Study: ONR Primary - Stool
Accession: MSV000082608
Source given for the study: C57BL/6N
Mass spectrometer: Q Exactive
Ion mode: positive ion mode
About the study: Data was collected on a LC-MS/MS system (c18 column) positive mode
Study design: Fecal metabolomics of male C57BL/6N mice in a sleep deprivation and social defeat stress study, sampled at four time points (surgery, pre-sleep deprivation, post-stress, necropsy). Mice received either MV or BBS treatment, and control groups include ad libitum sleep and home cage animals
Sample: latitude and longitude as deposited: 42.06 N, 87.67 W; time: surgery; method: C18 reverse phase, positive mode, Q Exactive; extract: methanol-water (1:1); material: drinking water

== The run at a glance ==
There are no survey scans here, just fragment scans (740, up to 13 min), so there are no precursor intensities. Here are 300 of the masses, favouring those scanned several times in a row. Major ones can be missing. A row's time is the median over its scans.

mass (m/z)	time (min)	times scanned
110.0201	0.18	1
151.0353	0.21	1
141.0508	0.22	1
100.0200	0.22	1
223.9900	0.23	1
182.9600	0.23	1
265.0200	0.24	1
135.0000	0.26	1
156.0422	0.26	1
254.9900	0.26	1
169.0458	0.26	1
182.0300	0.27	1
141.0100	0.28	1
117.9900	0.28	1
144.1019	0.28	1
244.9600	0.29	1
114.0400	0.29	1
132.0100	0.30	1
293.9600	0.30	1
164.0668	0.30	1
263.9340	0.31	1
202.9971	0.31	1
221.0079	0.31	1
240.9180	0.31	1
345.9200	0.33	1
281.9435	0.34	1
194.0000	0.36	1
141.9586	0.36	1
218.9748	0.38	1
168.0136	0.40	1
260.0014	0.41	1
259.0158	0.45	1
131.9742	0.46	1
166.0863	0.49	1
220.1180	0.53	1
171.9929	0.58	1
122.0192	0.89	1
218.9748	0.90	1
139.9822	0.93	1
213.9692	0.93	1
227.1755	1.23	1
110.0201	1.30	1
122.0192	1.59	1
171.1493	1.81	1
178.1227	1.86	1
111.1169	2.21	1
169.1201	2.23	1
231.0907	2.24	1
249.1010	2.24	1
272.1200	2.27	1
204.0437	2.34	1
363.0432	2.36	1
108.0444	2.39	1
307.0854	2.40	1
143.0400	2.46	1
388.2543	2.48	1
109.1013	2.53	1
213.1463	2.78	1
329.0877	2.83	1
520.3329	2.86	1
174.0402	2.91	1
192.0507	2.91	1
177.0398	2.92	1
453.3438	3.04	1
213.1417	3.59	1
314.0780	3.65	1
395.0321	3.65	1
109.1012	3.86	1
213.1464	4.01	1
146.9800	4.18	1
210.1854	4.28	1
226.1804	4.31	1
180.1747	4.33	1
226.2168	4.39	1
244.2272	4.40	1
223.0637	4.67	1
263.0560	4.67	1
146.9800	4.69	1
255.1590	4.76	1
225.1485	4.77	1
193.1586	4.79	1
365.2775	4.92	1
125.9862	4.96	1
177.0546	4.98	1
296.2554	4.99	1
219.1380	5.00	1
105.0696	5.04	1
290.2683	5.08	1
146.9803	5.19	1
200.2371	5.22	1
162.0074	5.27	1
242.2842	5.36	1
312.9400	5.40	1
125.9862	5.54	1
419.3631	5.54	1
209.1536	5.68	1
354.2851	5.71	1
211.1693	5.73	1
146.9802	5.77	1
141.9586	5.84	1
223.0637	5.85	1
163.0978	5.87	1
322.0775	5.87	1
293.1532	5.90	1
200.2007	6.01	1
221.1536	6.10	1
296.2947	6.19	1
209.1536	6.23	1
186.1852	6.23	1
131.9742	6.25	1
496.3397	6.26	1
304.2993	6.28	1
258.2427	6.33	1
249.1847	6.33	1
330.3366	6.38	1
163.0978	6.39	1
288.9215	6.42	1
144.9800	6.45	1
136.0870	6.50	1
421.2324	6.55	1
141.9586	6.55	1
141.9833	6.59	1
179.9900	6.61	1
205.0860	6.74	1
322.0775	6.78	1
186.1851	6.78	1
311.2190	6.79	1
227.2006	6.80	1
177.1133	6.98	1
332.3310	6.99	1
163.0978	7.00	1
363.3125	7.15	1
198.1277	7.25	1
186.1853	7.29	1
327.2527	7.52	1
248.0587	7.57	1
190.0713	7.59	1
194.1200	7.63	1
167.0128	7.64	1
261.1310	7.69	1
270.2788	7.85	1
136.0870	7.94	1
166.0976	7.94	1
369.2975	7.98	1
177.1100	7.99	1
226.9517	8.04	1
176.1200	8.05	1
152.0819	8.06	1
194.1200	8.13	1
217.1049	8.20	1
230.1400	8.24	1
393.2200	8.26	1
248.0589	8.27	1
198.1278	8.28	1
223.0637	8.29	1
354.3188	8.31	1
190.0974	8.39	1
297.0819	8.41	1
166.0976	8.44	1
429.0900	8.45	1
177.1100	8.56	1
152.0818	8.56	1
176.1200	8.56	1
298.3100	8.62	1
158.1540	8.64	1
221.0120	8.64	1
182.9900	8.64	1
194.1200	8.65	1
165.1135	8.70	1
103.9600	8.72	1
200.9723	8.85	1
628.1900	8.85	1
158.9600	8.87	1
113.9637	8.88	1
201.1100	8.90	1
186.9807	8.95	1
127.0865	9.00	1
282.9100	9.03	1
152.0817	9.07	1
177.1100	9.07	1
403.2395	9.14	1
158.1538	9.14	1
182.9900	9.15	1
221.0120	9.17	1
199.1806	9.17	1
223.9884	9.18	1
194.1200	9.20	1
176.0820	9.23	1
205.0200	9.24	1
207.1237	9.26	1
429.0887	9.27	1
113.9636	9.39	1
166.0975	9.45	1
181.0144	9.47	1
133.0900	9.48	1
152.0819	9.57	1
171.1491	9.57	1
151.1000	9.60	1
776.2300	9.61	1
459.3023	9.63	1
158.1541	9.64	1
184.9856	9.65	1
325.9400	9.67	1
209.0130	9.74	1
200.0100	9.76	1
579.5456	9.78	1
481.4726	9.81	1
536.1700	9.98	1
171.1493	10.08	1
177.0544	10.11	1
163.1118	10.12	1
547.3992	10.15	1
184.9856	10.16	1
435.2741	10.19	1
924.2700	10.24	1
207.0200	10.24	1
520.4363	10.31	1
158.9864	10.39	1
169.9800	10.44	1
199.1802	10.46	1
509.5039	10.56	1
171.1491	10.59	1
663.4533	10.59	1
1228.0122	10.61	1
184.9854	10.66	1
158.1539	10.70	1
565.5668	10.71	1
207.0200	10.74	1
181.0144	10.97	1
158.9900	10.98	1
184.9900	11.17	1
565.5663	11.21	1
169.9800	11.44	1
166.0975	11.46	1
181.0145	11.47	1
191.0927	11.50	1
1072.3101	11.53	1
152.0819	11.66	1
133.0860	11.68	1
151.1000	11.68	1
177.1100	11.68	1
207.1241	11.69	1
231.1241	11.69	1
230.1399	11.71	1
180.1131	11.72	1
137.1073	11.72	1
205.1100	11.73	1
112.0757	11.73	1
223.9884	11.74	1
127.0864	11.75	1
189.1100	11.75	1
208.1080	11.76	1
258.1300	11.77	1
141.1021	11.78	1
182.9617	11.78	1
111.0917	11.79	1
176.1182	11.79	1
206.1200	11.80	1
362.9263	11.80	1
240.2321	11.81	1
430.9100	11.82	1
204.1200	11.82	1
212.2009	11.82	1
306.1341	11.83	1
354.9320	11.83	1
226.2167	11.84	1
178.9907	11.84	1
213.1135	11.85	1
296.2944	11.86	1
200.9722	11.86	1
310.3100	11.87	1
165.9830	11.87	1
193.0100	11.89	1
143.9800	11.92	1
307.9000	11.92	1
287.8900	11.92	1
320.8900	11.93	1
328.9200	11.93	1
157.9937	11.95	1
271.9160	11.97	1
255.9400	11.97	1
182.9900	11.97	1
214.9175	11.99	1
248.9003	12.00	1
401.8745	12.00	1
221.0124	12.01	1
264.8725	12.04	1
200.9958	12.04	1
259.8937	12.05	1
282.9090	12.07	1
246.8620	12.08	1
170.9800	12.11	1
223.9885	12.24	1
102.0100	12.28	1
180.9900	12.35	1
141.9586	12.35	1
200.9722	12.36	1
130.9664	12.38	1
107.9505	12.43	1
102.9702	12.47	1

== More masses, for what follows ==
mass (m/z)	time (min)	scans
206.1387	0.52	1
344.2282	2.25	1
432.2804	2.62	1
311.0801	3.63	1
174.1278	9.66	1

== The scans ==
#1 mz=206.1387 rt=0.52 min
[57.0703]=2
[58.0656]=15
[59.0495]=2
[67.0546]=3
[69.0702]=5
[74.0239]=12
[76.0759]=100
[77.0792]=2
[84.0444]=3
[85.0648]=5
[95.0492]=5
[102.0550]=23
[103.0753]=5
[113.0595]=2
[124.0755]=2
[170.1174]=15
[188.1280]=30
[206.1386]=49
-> Putatively Dexpanthenol (C9H19NO4, [M+H]+): CC(C)(CO)C(O)C(=O)NCCCO.
Peak assignments:
57.0703 C4H9+
58.0656 C3H8N+
59.0495 C3H7O+
67.0546 C5H7+
69.0702 C5H9+
74.0239 C2H4NO2+
76.0759 C3H10NO+
84.0444 C4H6NO+
85.0648 C5H9O+
95.0492 C6H7O+
102.0550 C4H8NO2+ (*C(=O)NCCCO)
103.0753 C5H11O2+ (*C(O)C(C)(C)CO)
124.0755 C7H10NO+
170.1174 C9H16NO2+
188.1280 C9H18NO3+
206.1386 precursor

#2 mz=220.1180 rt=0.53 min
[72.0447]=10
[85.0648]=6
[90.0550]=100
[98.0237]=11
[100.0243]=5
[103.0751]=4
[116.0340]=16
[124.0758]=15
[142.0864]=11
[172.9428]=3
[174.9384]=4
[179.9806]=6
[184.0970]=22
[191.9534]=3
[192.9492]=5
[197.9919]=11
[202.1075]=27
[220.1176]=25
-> Putatively pantothenic acid (C9H17NO5, [M+H]+): OC(=O)CCNC(=O)C(O)C(C)(C)CO.
Peak assignments:
72.0447 C3H6NO+
85.0648 C5H9O+
90.0550 C3H8NO2+
98.0237 C4H4NO2+
116.0340 C4H6NO3+ (*C(=O)NCCC(=O)O)
124.0758 C7H10NO+
142.0864 C7H12NO2+
184.0970 C9H14NO3+
202.1075 C9H16NO4+
220.1176 precursor

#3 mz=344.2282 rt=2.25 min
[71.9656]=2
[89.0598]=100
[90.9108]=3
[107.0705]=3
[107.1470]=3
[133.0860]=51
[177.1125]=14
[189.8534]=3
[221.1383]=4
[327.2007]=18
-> [M+NH4]+ of C14H30O8: heptaethylene glycol, OCCOCCOCCOCCOCCOCCOCCO. (p = 0.95).
Candidates for C14H30O8 [M+NH4]+, with the chance of each:
heptaethylene glycol, OCCOCCOCCOCCOCCOCCOCCO: 0.95
other: 0.05
Peak assignments:
89.0598 C4H9O2+ (*CCOCCO)
133.0860 C6H13O3+ (*CCOCCOCCO)
177.1125 C8H17O4+ (*CCOCCOCCOCCO)
327.2007 C14H31O8+

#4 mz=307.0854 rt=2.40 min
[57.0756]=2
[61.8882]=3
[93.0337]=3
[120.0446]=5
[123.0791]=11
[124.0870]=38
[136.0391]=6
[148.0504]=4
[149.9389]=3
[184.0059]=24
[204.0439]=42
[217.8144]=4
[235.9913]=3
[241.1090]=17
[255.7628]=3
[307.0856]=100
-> Likely Cc1cc(C)nc(NS(=O)(=O)c2ccc(NC=O)cc2)n1 (C13H14N4O3S, [M+H]+). (p = 0.72). Class: Benzene and substituted derivatives.
Candidates for C13H14N4O3S [M+H]+, with the chance of each:
Cc1cc(C)nc(NS(=O)(=O)c2ccc(NC=O)cc2)n1: 0.72
other: 0.28
Peak assignments:
93.0337 C6H5O+
120.0446 C7H6NO+ (*c1ccc(NC=O)cc1)
123.0791 C6H9N3+•
124.0870 C6H10N3+ (*Nc1nc(C)cc(C)n1)
136.0391 C7H6NO2+
148.0504 C7H6N3O+
184.0059 C7H6NO3S+ (*S(=O)(=O)c1ccc(NC=O)cc1)
204.0439 C6H10N3O3S+
241.1090 C13H13N4O+
307.0856 precursor

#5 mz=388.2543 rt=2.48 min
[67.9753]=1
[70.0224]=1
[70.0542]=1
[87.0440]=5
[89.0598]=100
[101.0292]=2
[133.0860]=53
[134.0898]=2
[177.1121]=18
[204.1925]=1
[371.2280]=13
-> Likely Octaethylene glycol, OCCOCCOCCOCCOCCOCCOCCOCCO (C16H34O9, [M+NH4]+). (p = 0.90).
Candidates for C16H34O9 [M+NH4]+, with the chance of each:
Octaethylene glycol, OCCOCCOCCOCCOCCOCCOCCOCCO: 0.90
other: 0.10
Peak assignments:
87.0440 C4H7O2+
89.0598 C4H9O2+ (*CCOCCO)
133.0860 C6H13O3+ (*CCOCCOCCO)
177.1121 C8H17O4+ (*CCOCCOCCOCCO)
371.2280 C16H35O9+

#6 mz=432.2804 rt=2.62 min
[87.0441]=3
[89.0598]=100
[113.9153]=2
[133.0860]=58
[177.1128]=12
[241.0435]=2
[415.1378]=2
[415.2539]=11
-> Likely Nonaethylene glycol, OCCOCCOCCOCCOCCOCCOCCOCCOCCO (C18H38O10, [M+NH4]+). (p = 0.88).
Candidates for C18H38O10 [M+NH4]+, with the chance of each:
Nonaethylene glycol, OCCOCCOCCOCCOCCOCCOCCOCCOCCO: 0.88
other: 0.12
Peak assignments:
89.0598 C4H9O2+ (*CCOCCO)
133.0860 C6H13O3+ (*CCOCCOCCO)
177.1128 C8H17O4+ (*CCOCCOCCOCCO)
415.2539 C18H39O10+

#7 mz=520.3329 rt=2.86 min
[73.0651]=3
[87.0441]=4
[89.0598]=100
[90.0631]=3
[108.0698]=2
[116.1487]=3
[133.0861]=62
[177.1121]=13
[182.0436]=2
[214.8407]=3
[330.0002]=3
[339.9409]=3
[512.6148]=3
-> [M+NH4]+, C22H46O12, OCCOCCOCCOCCOCCOCCOCCOCCOCCOCCOCCO, undecaethylene glycol [level 2].
Peak assignments:
73.0651 C4H9O+
87.0441 C4H7O2+
89.0598 C4H9O2+ (*CCOCCO)
133.0861 C6H13O3+ (*CCOCCOCCO)
177.1121 C8H17O4+ (*CCOCCOCCOCCO)

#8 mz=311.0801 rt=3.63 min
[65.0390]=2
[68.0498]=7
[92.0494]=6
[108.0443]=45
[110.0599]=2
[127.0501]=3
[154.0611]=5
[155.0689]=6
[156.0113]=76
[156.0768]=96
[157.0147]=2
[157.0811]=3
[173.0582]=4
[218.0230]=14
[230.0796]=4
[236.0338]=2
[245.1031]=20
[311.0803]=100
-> Sulfadimethoxine, C12H14N4O4S, [M+H]+, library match (level 2). SMILES COc1cc(NS(=O)(=O)c2ccc(N)cc2)nc(OC)n1 Could also be Sulfadoxine (COc1ncnc(NS(=O)(=O)c2ccc(N)cc2)c1OC).
Peak assignments:
65.0390 C5H5+
92.0494 C6H6N+
108.0443 C6H6NO+
110.0599 C6H8NO+
127.0501 C5H7N2O2+
154.0611 C6H8N3O2+
156.0113 C6H6NO2S+
156.0768 C6H10N3O2+
218.0230 C6H8N3O4S+
245.1031 C12H13N4O2+
311.0803 precursor

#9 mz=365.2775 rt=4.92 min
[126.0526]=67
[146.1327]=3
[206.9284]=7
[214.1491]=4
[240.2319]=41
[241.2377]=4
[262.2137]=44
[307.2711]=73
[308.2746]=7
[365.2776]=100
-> [M+Na]+ of C19H38N2O3: Lauramidopropyl betaine, CCCCCCCCCCCC(=O)NCCC[N+](C)(C)CC(=O)[O-], or an isomer much like it. (p = 0.94).
Peak assignments:
126.0526 C4H9NNaO2+
240.2319 C15H30NO+
262.2137 C15H29NNaO+
307.2711 C17H36N2NaO+
365.2776 precursor

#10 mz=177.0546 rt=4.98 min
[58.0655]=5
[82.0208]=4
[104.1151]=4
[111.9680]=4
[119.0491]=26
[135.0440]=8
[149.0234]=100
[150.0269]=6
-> Likely Monoethyl phthalate, CCOC(=O)c1ccccc1C(=O)O (C10H10O4, [M+H-H2O]+). (p = 0.73).
Candidates for C10H10O4 [M+H-H2O]+, with the chance of each:
Monoethyl phthalate, CCOC(=O)c1ccccc1C(=O)O: 0.73
other: 0.27
Peak assignments:
119.0491 C8H7O+
135.0440 C8H7O2+
149.0234 C8H5O3+

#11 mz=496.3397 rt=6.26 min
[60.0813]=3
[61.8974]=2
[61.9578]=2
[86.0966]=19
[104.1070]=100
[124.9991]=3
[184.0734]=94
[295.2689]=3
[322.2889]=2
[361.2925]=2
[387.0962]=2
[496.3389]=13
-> Level 3: LPC 16:0 | C24H50NO7P | [M+H]+.
Peak assignments:
86.0966 C5H12N+
104.1070 C5H14NO+
184.0734 C5H15NO4P+
496.3389 precursor

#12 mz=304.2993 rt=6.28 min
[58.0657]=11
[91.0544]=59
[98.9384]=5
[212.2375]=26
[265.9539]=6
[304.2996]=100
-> [M]+ of C21H38N: Benzododecinium, CCCCCCCCCCCC[N+](C)(C)Cc1ccccc1, or an isomer much like it. (p = 0.96). Class: Benzene and substituted derivatives.
Peak assignments:
58.0657 C3H8N+
91.0544 C7H7+
212.2375 C14H30N+
304.2996 precursor

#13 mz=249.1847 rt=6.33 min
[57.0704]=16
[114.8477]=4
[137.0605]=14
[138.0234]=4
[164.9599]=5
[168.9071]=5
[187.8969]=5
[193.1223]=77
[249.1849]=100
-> Likely 3',5'-Bis(tert-butyl)-4'-hydroxyacetophenone, CC(=O)c1cc(C(C)(C)C)c(O)c(C(C)(C)C)c1 (C16H24O2, [M+H]+). (p = 0.75).
Candidates for C16H24O2 [M+H]+, with the chance of each:
3',5'-Bis(tert-butyl)-4'-hydroxyacetophenone, CC(=O)c1cc(C(C)(C)C)c(O)c(C(C)(C)C)c1: 0.75
1-(3,5-ditert-butyl-2-hydroxyphenyl)ethanone, CC(=O)c1cc(C(C)(C)C)cc(C(C)(C)C)c1O: 0.03
7-tert-butyl-2,2,8-trimethyl-3,4-dihydrochromen-6-ol, Cc1c2c(cc(O)c1C(C)(C)C)CCC(C)(C)O2: 0.03
other: 0.19
Peak assignments:
57.0704 C4H9+ (*C(C)(C)C)
137.0605 C8H9O2+
193.1223 C12H17O2+ (*c1cc(C(C)=O)cc(C(C)(C)C)c1O)
249.1849 precursor

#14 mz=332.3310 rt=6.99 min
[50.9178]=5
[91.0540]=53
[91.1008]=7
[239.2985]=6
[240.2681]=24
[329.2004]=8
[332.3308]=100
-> [M]+ of C23H42N; a weak lead is Benzyl-dimethyl-tetradecylammonium, CCCCCCCCCCCCCC[N+](C)(C)Cc1ccccc1 or something close to it. (p = 0.65).
Peak assignments:
91.0540 C7H7+
240.2681 C16H34N+
332.3308 precursor

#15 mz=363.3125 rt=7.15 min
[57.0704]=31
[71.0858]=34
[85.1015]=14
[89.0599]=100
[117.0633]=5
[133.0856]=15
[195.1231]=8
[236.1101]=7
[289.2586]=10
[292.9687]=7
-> [M+H]+ of C20H42O5; probably 3,6,9,12-Tetraoxatetracosan-1-ol, CCCCCCCCCCCCOCCOCCOCCOCCO or a near isomer. (p = 0.89). Class: Organooxygen compounds.
Peak assignments:
57.0704 C4H9+
71.0858 C5H11+
85.1015 C6H13+
195.1231 C8H19O5+

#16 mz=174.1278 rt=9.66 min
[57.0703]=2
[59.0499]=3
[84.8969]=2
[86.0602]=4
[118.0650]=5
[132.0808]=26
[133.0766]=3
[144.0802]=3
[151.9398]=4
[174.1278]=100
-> [M+H]+ of C12H15N; best candidate, uncertain: 2,2,4-Trimethyl-1,2-dihydroquinoline, CC1=CC(C)(C)Nc2ccccc21. (p = 0.53).
Candidates for C12H15N [M+H]+, with the chance of each:
2,2,4-Trimethyl-1,2-dihydroquinoline, CC1=CC(C)(C)Nc2ccccc21: 0.53
other: 0.47
Peak assignments:
57.0703 C4H9+
118.0650 C8H8N+
132.0808 C9H10N+
144.0802 C10H10N+
174.1278 precursor

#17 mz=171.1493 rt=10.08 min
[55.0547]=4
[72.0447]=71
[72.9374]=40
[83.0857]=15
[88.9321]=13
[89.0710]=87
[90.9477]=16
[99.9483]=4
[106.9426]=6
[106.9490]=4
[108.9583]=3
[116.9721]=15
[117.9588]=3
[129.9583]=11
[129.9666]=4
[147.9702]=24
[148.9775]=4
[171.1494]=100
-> [M+H]+ of C9H18N2O; best candidate, uncertain: 3-Cyclohexyl-1,1-dimethylurea, CN(C)C(=O)NC1CCCCC1. (p = 0.58).
Candidates for C9H18N2O [M+H]+, with the chance of each:
3-Cyclohexyl-1,1-dimethylurea, CN(C)C(=O)NC1CCCCC1: 0.58
other: 0.42
Peak assignments:
55.0547 C4H7+
72.0447 C3H6NO+
83.0857 C6H11+
89.0710 C3H9N2O+
171.1494 precursor

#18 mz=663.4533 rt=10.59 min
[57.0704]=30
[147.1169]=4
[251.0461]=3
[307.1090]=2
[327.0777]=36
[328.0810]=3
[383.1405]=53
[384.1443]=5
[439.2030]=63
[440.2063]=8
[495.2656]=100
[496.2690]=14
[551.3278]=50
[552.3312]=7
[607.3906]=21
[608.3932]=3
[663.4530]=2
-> [M+H]+ of C42H63O4P. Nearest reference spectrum Tris(2,4-di-tert-butylphenyl)phosphate, CC(C)(C)c1ccc(OP(=O)(Oc2ccc(C(C)(C)C)cc2C(C)(C)C)Oc2ccc(C(C)(C)C)cc2C(C)(C)C)c(C(C)(C)C)c1; the fit is partial, so an isomer is as likely.
Peak assignments:
327.0777 C18H16O4P+
383.1405 C22H24O4P+
439.2030 C26H32O4P+
495.2656 C30H40O4P+
551.3278 C34H48O4P+
607.3906 C38H56O4P+
663.4530 precursor

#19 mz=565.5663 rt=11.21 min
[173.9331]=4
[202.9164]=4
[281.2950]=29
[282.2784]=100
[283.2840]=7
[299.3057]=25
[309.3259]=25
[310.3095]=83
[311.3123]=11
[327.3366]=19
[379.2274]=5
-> [M+H]+ of C36H72N2O2; probably N-[2-(hexadecanoylamino)ethyl]octadecanamide, CCCCCCCCCCCCCCCCCC(=O)NCCNC(=O)CCCCCCCCCCCCCCC or a near isomer. (p = 0.73). Class: Fatty Acyls.
Peak assignments:
281.2950 C18H37N2+
282.2784 C18H36NO+
299.3057 C18H39N2O+
309.3259 C20H41N2+
310.3095 C20H40NO+
327.3366 C20H43N2O+

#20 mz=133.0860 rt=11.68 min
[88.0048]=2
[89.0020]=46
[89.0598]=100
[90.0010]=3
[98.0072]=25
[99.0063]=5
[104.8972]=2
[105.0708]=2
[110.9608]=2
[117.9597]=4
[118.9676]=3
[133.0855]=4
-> Likely Paraldehyde, CC1OC(C)OC(C)O1 (C6H12O3, [M+H]+). (p = 0.71).
Candidates for C6H12O3 [M+H]+, with the chance of each:
Paraldehyde, CC1OC(C)OC(C)O1: 0.71
9-Crown-3, C1COCCOCCO1: 0.08
other: 0.21
Peak assignments:
89.0598 C4H9O2+
133.0855 precursor

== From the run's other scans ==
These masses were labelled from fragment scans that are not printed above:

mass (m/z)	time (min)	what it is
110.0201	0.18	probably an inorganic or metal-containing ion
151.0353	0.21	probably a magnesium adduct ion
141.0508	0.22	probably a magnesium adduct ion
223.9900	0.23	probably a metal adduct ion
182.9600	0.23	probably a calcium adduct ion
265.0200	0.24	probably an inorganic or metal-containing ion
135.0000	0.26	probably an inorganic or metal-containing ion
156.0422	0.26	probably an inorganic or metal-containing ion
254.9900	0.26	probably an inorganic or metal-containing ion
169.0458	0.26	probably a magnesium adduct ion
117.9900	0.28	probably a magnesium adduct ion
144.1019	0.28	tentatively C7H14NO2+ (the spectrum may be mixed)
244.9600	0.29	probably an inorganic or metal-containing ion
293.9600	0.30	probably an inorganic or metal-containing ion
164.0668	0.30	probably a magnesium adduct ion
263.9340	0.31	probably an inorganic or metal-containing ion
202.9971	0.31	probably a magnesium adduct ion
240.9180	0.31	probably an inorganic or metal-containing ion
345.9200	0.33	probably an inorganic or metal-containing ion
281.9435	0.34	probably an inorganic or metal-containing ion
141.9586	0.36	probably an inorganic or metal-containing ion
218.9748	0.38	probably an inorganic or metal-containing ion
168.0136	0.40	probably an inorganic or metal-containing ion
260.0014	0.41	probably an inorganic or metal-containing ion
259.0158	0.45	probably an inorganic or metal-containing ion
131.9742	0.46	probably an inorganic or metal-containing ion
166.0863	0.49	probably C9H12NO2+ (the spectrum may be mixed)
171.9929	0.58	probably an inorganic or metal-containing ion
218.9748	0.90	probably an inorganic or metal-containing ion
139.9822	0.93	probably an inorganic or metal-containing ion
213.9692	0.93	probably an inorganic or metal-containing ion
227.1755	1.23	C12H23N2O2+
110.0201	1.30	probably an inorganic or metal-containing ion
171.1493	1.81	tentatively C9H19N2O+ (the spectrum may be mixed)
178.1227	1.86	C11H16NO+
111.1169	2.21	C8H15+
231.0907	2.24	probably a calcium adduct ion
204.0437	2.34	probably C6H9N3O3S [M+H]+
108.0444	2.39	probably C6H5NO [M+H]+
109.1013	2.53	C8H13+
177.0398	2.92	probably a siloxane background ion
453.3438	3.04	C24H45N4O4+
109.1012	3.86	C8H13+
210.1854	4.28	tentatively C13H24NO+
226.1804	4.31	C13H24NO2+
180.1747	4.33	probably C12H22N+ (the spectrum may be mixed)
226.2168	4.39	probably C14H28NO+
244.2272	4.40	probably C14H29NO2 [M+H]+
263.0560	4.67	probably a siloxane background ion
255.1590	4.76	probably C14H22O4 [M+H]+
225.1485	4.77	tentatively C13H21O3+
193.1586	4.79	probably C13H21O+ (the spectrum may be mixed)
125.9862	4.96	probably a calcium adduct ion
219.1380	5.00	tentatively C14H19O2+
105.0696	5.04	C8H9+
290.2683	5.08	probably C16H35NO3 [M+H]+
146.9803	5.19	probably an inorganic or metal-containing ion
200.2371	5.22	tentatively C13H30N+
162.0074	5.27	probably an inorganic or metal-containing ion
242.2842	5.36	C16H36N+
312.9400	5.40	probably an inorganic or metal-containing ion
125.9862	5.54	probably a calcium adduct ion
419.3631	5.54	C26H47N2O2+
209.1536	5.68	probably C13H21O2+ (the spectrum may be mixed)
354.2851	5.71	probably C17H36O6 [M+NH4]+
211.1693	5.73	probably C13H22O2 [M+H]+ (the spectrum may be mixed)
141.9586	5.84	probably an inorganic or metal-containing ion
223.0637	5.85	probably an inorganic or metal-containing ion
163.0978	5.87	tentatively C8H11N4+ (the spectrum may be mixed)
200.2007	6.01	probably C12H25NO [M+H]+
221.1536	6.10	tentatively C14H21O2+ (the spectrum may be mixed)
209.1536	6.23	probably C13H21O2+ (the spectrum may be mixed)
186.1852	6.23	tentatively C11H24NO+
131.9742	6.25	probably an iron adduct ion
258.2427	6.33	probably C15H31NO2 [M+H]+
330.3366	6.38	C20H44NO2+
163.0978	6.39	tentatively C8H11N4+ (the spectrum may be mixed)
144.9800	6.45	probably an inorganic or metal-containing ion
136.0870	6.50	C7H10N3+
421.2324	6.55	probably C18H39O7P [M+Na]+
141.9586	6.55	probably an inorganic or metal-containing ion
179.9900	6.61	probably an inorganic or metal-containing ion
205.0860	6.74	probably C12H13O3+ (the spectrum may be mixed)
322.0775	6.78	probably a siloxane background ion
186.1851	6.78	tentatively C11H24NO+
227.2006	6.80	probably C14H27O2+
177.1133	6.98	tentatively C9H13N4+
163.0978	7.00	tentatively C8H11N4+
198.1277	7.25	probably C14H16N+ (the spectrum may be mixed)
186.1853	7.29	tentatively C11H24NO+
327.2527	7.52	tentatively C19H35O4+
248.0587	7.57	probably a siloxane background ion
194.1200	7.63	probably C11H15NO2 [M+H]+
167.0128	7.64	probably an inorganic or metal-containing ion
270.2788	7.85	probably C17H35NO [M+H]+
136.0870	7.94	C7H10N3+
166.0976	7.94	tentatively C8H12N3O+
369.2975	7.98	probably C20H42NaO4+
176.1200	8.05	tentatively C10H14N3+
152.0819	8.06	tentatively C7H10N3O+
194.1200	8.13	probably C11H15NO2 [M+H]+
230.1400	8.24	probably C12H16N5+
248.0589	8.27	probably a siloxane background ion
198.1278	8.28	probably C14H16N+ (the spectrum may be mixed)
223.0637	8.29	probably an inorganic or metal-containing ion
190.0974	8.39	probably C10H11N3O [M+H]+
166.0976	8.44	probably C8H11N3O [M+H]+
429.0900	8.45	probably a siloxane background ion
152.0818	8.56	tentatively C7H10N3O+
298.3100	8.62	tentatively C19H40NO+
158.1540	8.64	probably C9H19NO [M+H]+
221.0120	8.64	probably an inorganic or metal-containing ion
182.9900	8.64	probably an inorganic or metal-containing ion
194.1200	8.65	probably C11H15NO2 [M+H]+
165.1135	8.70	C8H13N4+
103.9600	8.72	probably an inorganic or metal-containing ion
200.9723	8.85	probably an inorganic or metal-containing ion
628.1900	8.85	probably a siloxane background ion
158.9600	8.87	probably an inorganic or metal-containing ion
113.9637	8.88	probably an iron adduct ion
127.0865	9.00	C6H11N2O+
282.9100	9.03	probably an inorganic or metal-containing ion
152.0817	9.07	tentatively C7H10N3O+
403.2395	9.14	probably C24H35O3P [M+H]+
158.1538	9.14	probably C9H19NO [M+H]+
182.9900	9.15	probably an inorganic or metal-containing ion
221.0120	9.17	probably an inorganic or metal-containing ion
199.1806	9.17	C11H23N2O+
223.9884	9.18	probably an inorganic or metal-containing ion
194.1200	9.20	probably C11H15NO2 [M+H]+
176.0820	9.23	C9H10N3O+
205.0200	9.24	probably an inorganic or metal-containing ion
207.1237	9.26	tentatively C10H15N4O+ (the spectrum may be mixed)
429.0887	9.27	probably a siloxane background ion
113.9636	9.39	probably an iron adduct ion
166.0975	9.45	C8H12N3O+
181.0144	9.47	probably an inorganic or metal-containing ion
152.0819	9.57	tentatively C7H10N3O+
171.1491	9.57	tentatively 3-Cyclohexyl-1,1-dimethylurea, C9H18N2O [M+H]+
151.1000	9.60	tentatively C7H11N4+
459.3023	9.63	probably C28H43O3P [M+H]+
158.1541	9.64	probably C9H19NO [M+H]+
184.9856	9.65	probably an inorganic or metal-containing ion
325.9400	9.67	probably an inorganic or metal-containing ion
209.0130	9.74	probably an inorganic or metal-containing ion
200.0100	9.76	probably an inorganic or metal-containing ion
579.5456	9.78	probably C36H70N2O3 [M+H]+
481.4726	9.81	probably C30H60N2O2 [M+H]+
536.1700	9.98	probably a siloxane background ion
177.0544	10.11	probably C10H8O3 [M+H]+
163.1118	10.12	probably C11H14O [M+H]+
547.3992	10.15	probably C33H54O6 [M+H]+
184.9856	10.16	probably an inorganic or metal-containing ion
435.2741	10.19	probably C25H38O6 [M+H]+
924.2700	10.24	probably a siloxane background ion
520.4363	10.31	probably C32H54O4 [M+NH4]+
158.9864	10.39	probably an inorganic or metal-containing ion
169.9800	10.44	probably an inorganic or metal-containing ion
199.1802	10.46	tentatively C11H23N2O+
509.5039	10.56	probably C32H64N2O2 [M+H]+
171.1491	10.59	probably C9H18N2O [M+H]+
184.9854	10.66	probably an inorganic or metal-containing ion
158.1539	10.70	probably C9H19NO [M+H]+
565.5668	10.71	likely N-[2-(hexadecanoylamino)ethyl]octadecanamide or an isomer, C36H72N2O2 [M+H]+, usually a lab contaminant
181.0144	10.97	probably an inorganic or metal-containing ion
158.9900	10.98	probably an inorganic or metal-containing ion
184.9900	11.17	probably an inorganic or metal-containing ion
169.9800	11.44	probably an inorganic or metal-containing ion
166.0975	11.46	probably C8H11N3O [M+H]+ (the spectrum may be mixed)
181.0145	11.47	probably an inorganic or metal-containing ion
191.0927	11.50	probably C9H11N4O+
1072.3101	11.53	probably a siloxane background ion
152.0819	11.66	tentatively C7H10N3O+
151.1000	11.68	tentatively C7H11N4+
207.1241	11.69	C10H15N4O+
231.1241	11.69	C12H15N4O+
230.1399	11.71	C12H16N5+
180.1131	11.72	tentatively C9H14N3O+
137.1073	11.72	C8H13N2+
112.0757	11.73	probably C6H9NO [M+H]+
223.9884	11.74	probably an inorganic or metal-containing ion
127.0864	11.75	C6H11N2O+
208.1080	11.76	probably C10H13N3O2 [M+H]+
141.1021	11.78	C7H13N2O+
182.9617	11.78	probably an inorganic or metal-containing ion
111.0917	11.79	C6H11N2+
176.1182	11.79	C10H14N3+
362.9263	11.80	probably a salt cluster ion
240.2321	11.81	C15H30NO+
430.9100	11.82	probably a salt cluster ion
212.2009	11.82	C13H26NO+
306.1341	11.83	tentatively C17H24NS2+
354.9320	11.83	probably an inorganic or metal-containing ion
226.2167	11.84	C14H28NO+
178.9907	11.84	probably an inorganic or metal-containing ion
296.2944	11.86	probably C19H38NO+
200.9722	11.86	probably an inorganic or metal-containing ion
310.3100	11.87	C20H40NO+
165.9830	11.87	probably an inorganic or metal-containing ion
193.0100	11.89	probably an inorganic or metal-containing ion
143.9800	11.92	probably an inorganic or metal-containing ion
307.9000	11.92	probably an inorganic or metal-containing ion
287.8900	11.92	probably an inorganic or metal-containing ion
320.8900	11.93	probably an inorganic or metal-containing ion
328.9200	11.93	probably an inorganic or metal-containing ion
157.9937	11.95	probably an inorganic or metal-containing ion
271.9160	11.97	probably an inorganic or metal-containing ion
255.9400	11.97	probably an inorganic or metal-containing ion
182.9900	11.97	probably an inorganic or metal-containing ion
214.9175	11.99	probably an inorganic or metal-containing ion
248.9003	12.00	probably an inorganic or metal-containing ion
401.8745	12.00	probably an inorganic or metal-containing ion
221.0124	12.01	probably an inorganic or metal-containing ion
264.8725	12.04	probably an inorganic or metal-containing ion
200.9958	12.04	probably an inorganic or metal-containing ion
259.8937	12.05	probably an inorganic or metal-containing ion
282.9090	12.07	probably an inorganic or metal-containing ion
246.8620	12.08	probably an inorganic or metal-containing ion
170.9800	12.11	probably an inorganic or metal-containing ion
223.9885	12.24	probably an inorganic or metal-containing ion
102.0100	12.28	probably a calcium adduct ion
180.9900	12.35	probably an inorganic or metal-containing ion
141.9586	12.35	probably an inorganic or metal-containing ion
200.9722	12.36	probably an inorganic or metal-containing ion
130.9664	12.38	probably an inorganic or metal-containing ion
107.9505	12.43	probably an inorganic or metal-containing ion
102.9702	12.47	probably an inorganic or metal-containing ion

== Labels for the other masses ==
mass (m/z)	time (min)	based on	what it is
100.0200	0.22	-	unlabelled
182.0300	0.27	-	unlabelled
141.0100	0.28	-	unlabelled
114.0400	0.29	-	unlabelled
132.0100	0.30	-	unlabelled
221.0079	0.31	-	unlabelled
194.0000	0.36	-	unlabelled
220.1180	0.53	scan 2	putatively pantothenic acid, C9H17NO5 [M+H]+
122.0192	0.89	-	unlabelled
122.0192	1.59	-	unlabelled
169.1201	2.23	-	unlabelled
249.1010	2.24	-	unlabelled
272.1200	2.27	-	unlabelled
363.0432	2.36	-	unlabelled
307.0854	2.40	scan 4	likely Cc1cc(C)nc(NS(=O)(=O)c2ccc(NC=O)cc2)n1, C13H14N4O3S [M+H]+
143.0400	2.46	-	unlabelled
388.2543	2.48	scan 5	likely Octaethylene glycol, C16H34O9 [M+NH4]+, usually a lab contaminant
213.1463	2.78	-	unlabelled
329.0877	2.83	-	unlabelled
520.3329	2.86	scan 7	putatively undecaethylene glycol, C22H46O12 [M+NH4]+, usually a lab contaminant
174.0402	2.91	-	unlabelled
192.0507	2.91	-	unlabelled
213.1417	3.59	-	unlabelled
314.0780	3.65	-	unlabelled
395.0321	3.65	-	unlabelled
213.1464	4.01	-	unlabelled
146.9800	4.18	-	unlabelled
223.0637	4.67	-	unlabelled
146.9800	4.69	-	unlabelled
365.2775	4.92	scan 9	Lauramidopropyl betaine or an isomer, C19H38N2O3 [M+Na]+, usually a lab contaminant
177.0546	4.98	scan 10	likely Monoethyl phthalate, C10H10O4 [M+H-H2O]+, usually a lab contaminant
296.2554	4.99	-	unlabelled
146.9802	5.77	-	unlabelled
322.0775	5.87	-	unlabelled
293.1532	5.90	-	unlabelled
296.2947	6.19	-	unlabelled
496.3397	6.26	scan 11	LPC 16:0, C24H50NO7P [M+H]+
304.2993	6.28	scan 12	Benzododecinium or an isomer, C21H38N [M]+, usually a lab contaminant
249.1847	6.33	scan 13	likely 3',5'-Bis(tert-butyl)-4'-hydroxyacetophenone, C16H24O2 [M+H]+, usually a lab contaminant
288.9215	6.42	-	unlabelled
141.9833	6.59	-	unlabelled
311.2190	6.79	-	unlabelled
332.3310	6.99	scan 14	tentatively Benzyl-dimethyl-tetradecylammonium or an isomer, C23H42N [M]+, usually a lab contaminant
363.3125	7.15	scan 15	likely 3,6,9,12-Tetraoxatetracosan-1-ol or an isomer, C20H42O5 [M+H]+, usually a lab contaminant
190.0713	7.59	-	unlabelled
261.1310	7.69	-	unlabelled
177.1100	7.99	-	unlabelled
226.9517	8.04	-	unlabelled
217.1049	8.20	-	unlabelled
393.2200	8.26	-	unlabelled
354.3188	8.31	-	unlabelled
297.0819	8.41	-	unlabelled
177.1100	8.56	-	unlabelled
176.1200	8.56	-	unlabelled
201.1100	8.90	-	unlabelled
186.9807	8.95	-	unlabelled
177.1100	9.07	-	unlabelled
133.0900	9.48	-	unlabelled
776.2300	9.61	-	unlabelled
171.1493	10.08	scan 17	tentatively 3-Cyclohexyl-1,1-dimethylurea, C9H18N2O [M+H]+
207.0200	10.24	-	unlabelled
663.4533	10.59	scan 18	tentatively Tris(2,4-di-tert-butylphenyl)phosphate or an isomer, C42H63O4P [M+H]+, usually a lab contaminant
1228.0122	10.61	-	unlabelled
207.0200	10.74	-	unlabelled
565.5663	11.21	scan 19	likely N-[2-(hexadecanoylamino)ethyl]octadecanamide or an isomer, C36H72N2O2 [M+H]+, usually a lab contaminant
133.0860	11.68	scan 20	likely Paraldehyde, C6H12O3 [M+H]+
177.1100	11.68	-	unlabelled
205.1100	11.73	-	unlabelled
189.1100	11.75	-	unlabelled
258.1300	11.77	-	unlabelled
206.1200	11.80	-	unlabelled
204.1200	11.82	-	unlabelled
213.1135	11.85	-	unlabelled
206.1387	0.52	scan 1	putatively Dexpanthenol, C9H19NO4 [M+H]+
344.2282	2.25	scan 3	heptaethylene glycol, C14H30O8 [M+NH4]+, usually a lab contaminant
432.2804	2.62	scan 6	likely Nonaethylene glycol, C18H38O10 [M+NH4]+, usually a lab contaminant
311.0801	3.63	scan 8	putatively Sulfadimethoxine or an isomer, C12H14N4O4S [M+H]+, often an added standard
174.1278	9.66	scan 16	tentatively 2,2,4-Trimethyl-1,2-dihydroquinoline, C12H15N [M+H]+, usually a lab contaminant

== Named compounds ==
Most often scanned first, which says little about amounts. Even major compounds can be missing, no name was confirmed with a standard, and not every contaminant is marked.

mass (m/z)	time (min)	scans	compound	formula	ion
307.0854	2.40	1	likely Cc1cc(C)nc(NS(=O)(=O)c2ccc(NC=O)cc2)n1	C13H14N4O3S	[M+H]+
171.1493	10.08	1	tentatively 3-Cyclohexyl-1,1-dimethylurea	C9H18N2O	[M+H]+
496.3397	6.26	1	LPC 16:0	C24H50NO7P	[M+H]+
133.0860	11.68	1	likely Paraldehyde	C6H12O3	[M+H]+
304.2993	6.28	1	Benzododecinium or an isomer, usually a lab contaminant	C21H38N	[M]+
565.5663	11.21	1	likely N-[2-(hexadecanoylamino)ethyl]octadecanamide or an isomer, usually a lab contaminant	C36H72N2O2	[M+H]+
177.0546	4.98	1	likely Monoethyl phthalate, usually a lab contaminant	C10H10O4	[M+H-H2O]+
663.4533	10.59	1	tentatively Tris(2,4-di-tert-butylphenyl)phosphate or an isomer, usually a lab contaminant	C42H63O4P	[M+H]+
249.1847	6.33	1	likely 3',5'-Bis(tert-butyl)-4'-hydroxyacetophenone, usually a lab contaminant	C16H24O2	[M+H]+
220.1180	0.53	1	putatively pantothenic acid	C9H17NO5	[M+H]+
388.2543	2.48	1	likely Octaethylene glycol, usually a lab contaminant	C16H34O9	[M+NH4]+
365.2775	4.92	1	Lauramidopropyl betaine or an isomer, usually a lab contaminant	C19H38N2O3	[M+Na]+
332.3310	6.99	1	tentatively Benzyl-dimethyl-tetradecylammonium or an isomer, usually a lab contaminant	C23H42N	[M]+
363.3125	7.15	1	likely 3,6,9,12-Tetraoxatetracosan-1-ol or an isomer, usually a lab contaminant	C20H42O5	[M+H]+
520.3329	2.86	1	putatively undecaethylene glycol, usually a lab contaminant	C22H46O12	[M+NH4]+
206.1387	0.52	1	putatively Dexpanthenol	C9H19NO4	[M+H]+
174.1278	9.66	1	tentatively 2,2,4-Trimethyl-1,2-dihydroquinoline, usually a lab contaminant	C12H15N	[M+H]+
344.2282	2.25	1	heptaethylene glycol, usually a lab contaminant	C14H30O8	[M+NH4]+
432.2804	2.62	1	likely Nonaethylene glycol, usually a lab contaminant	C18H38O10	[M+NH4]+
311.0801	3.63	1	putatively Sulfadimethoxine or an isomer, often an added standard	C12H14N4O4S	[M+H]+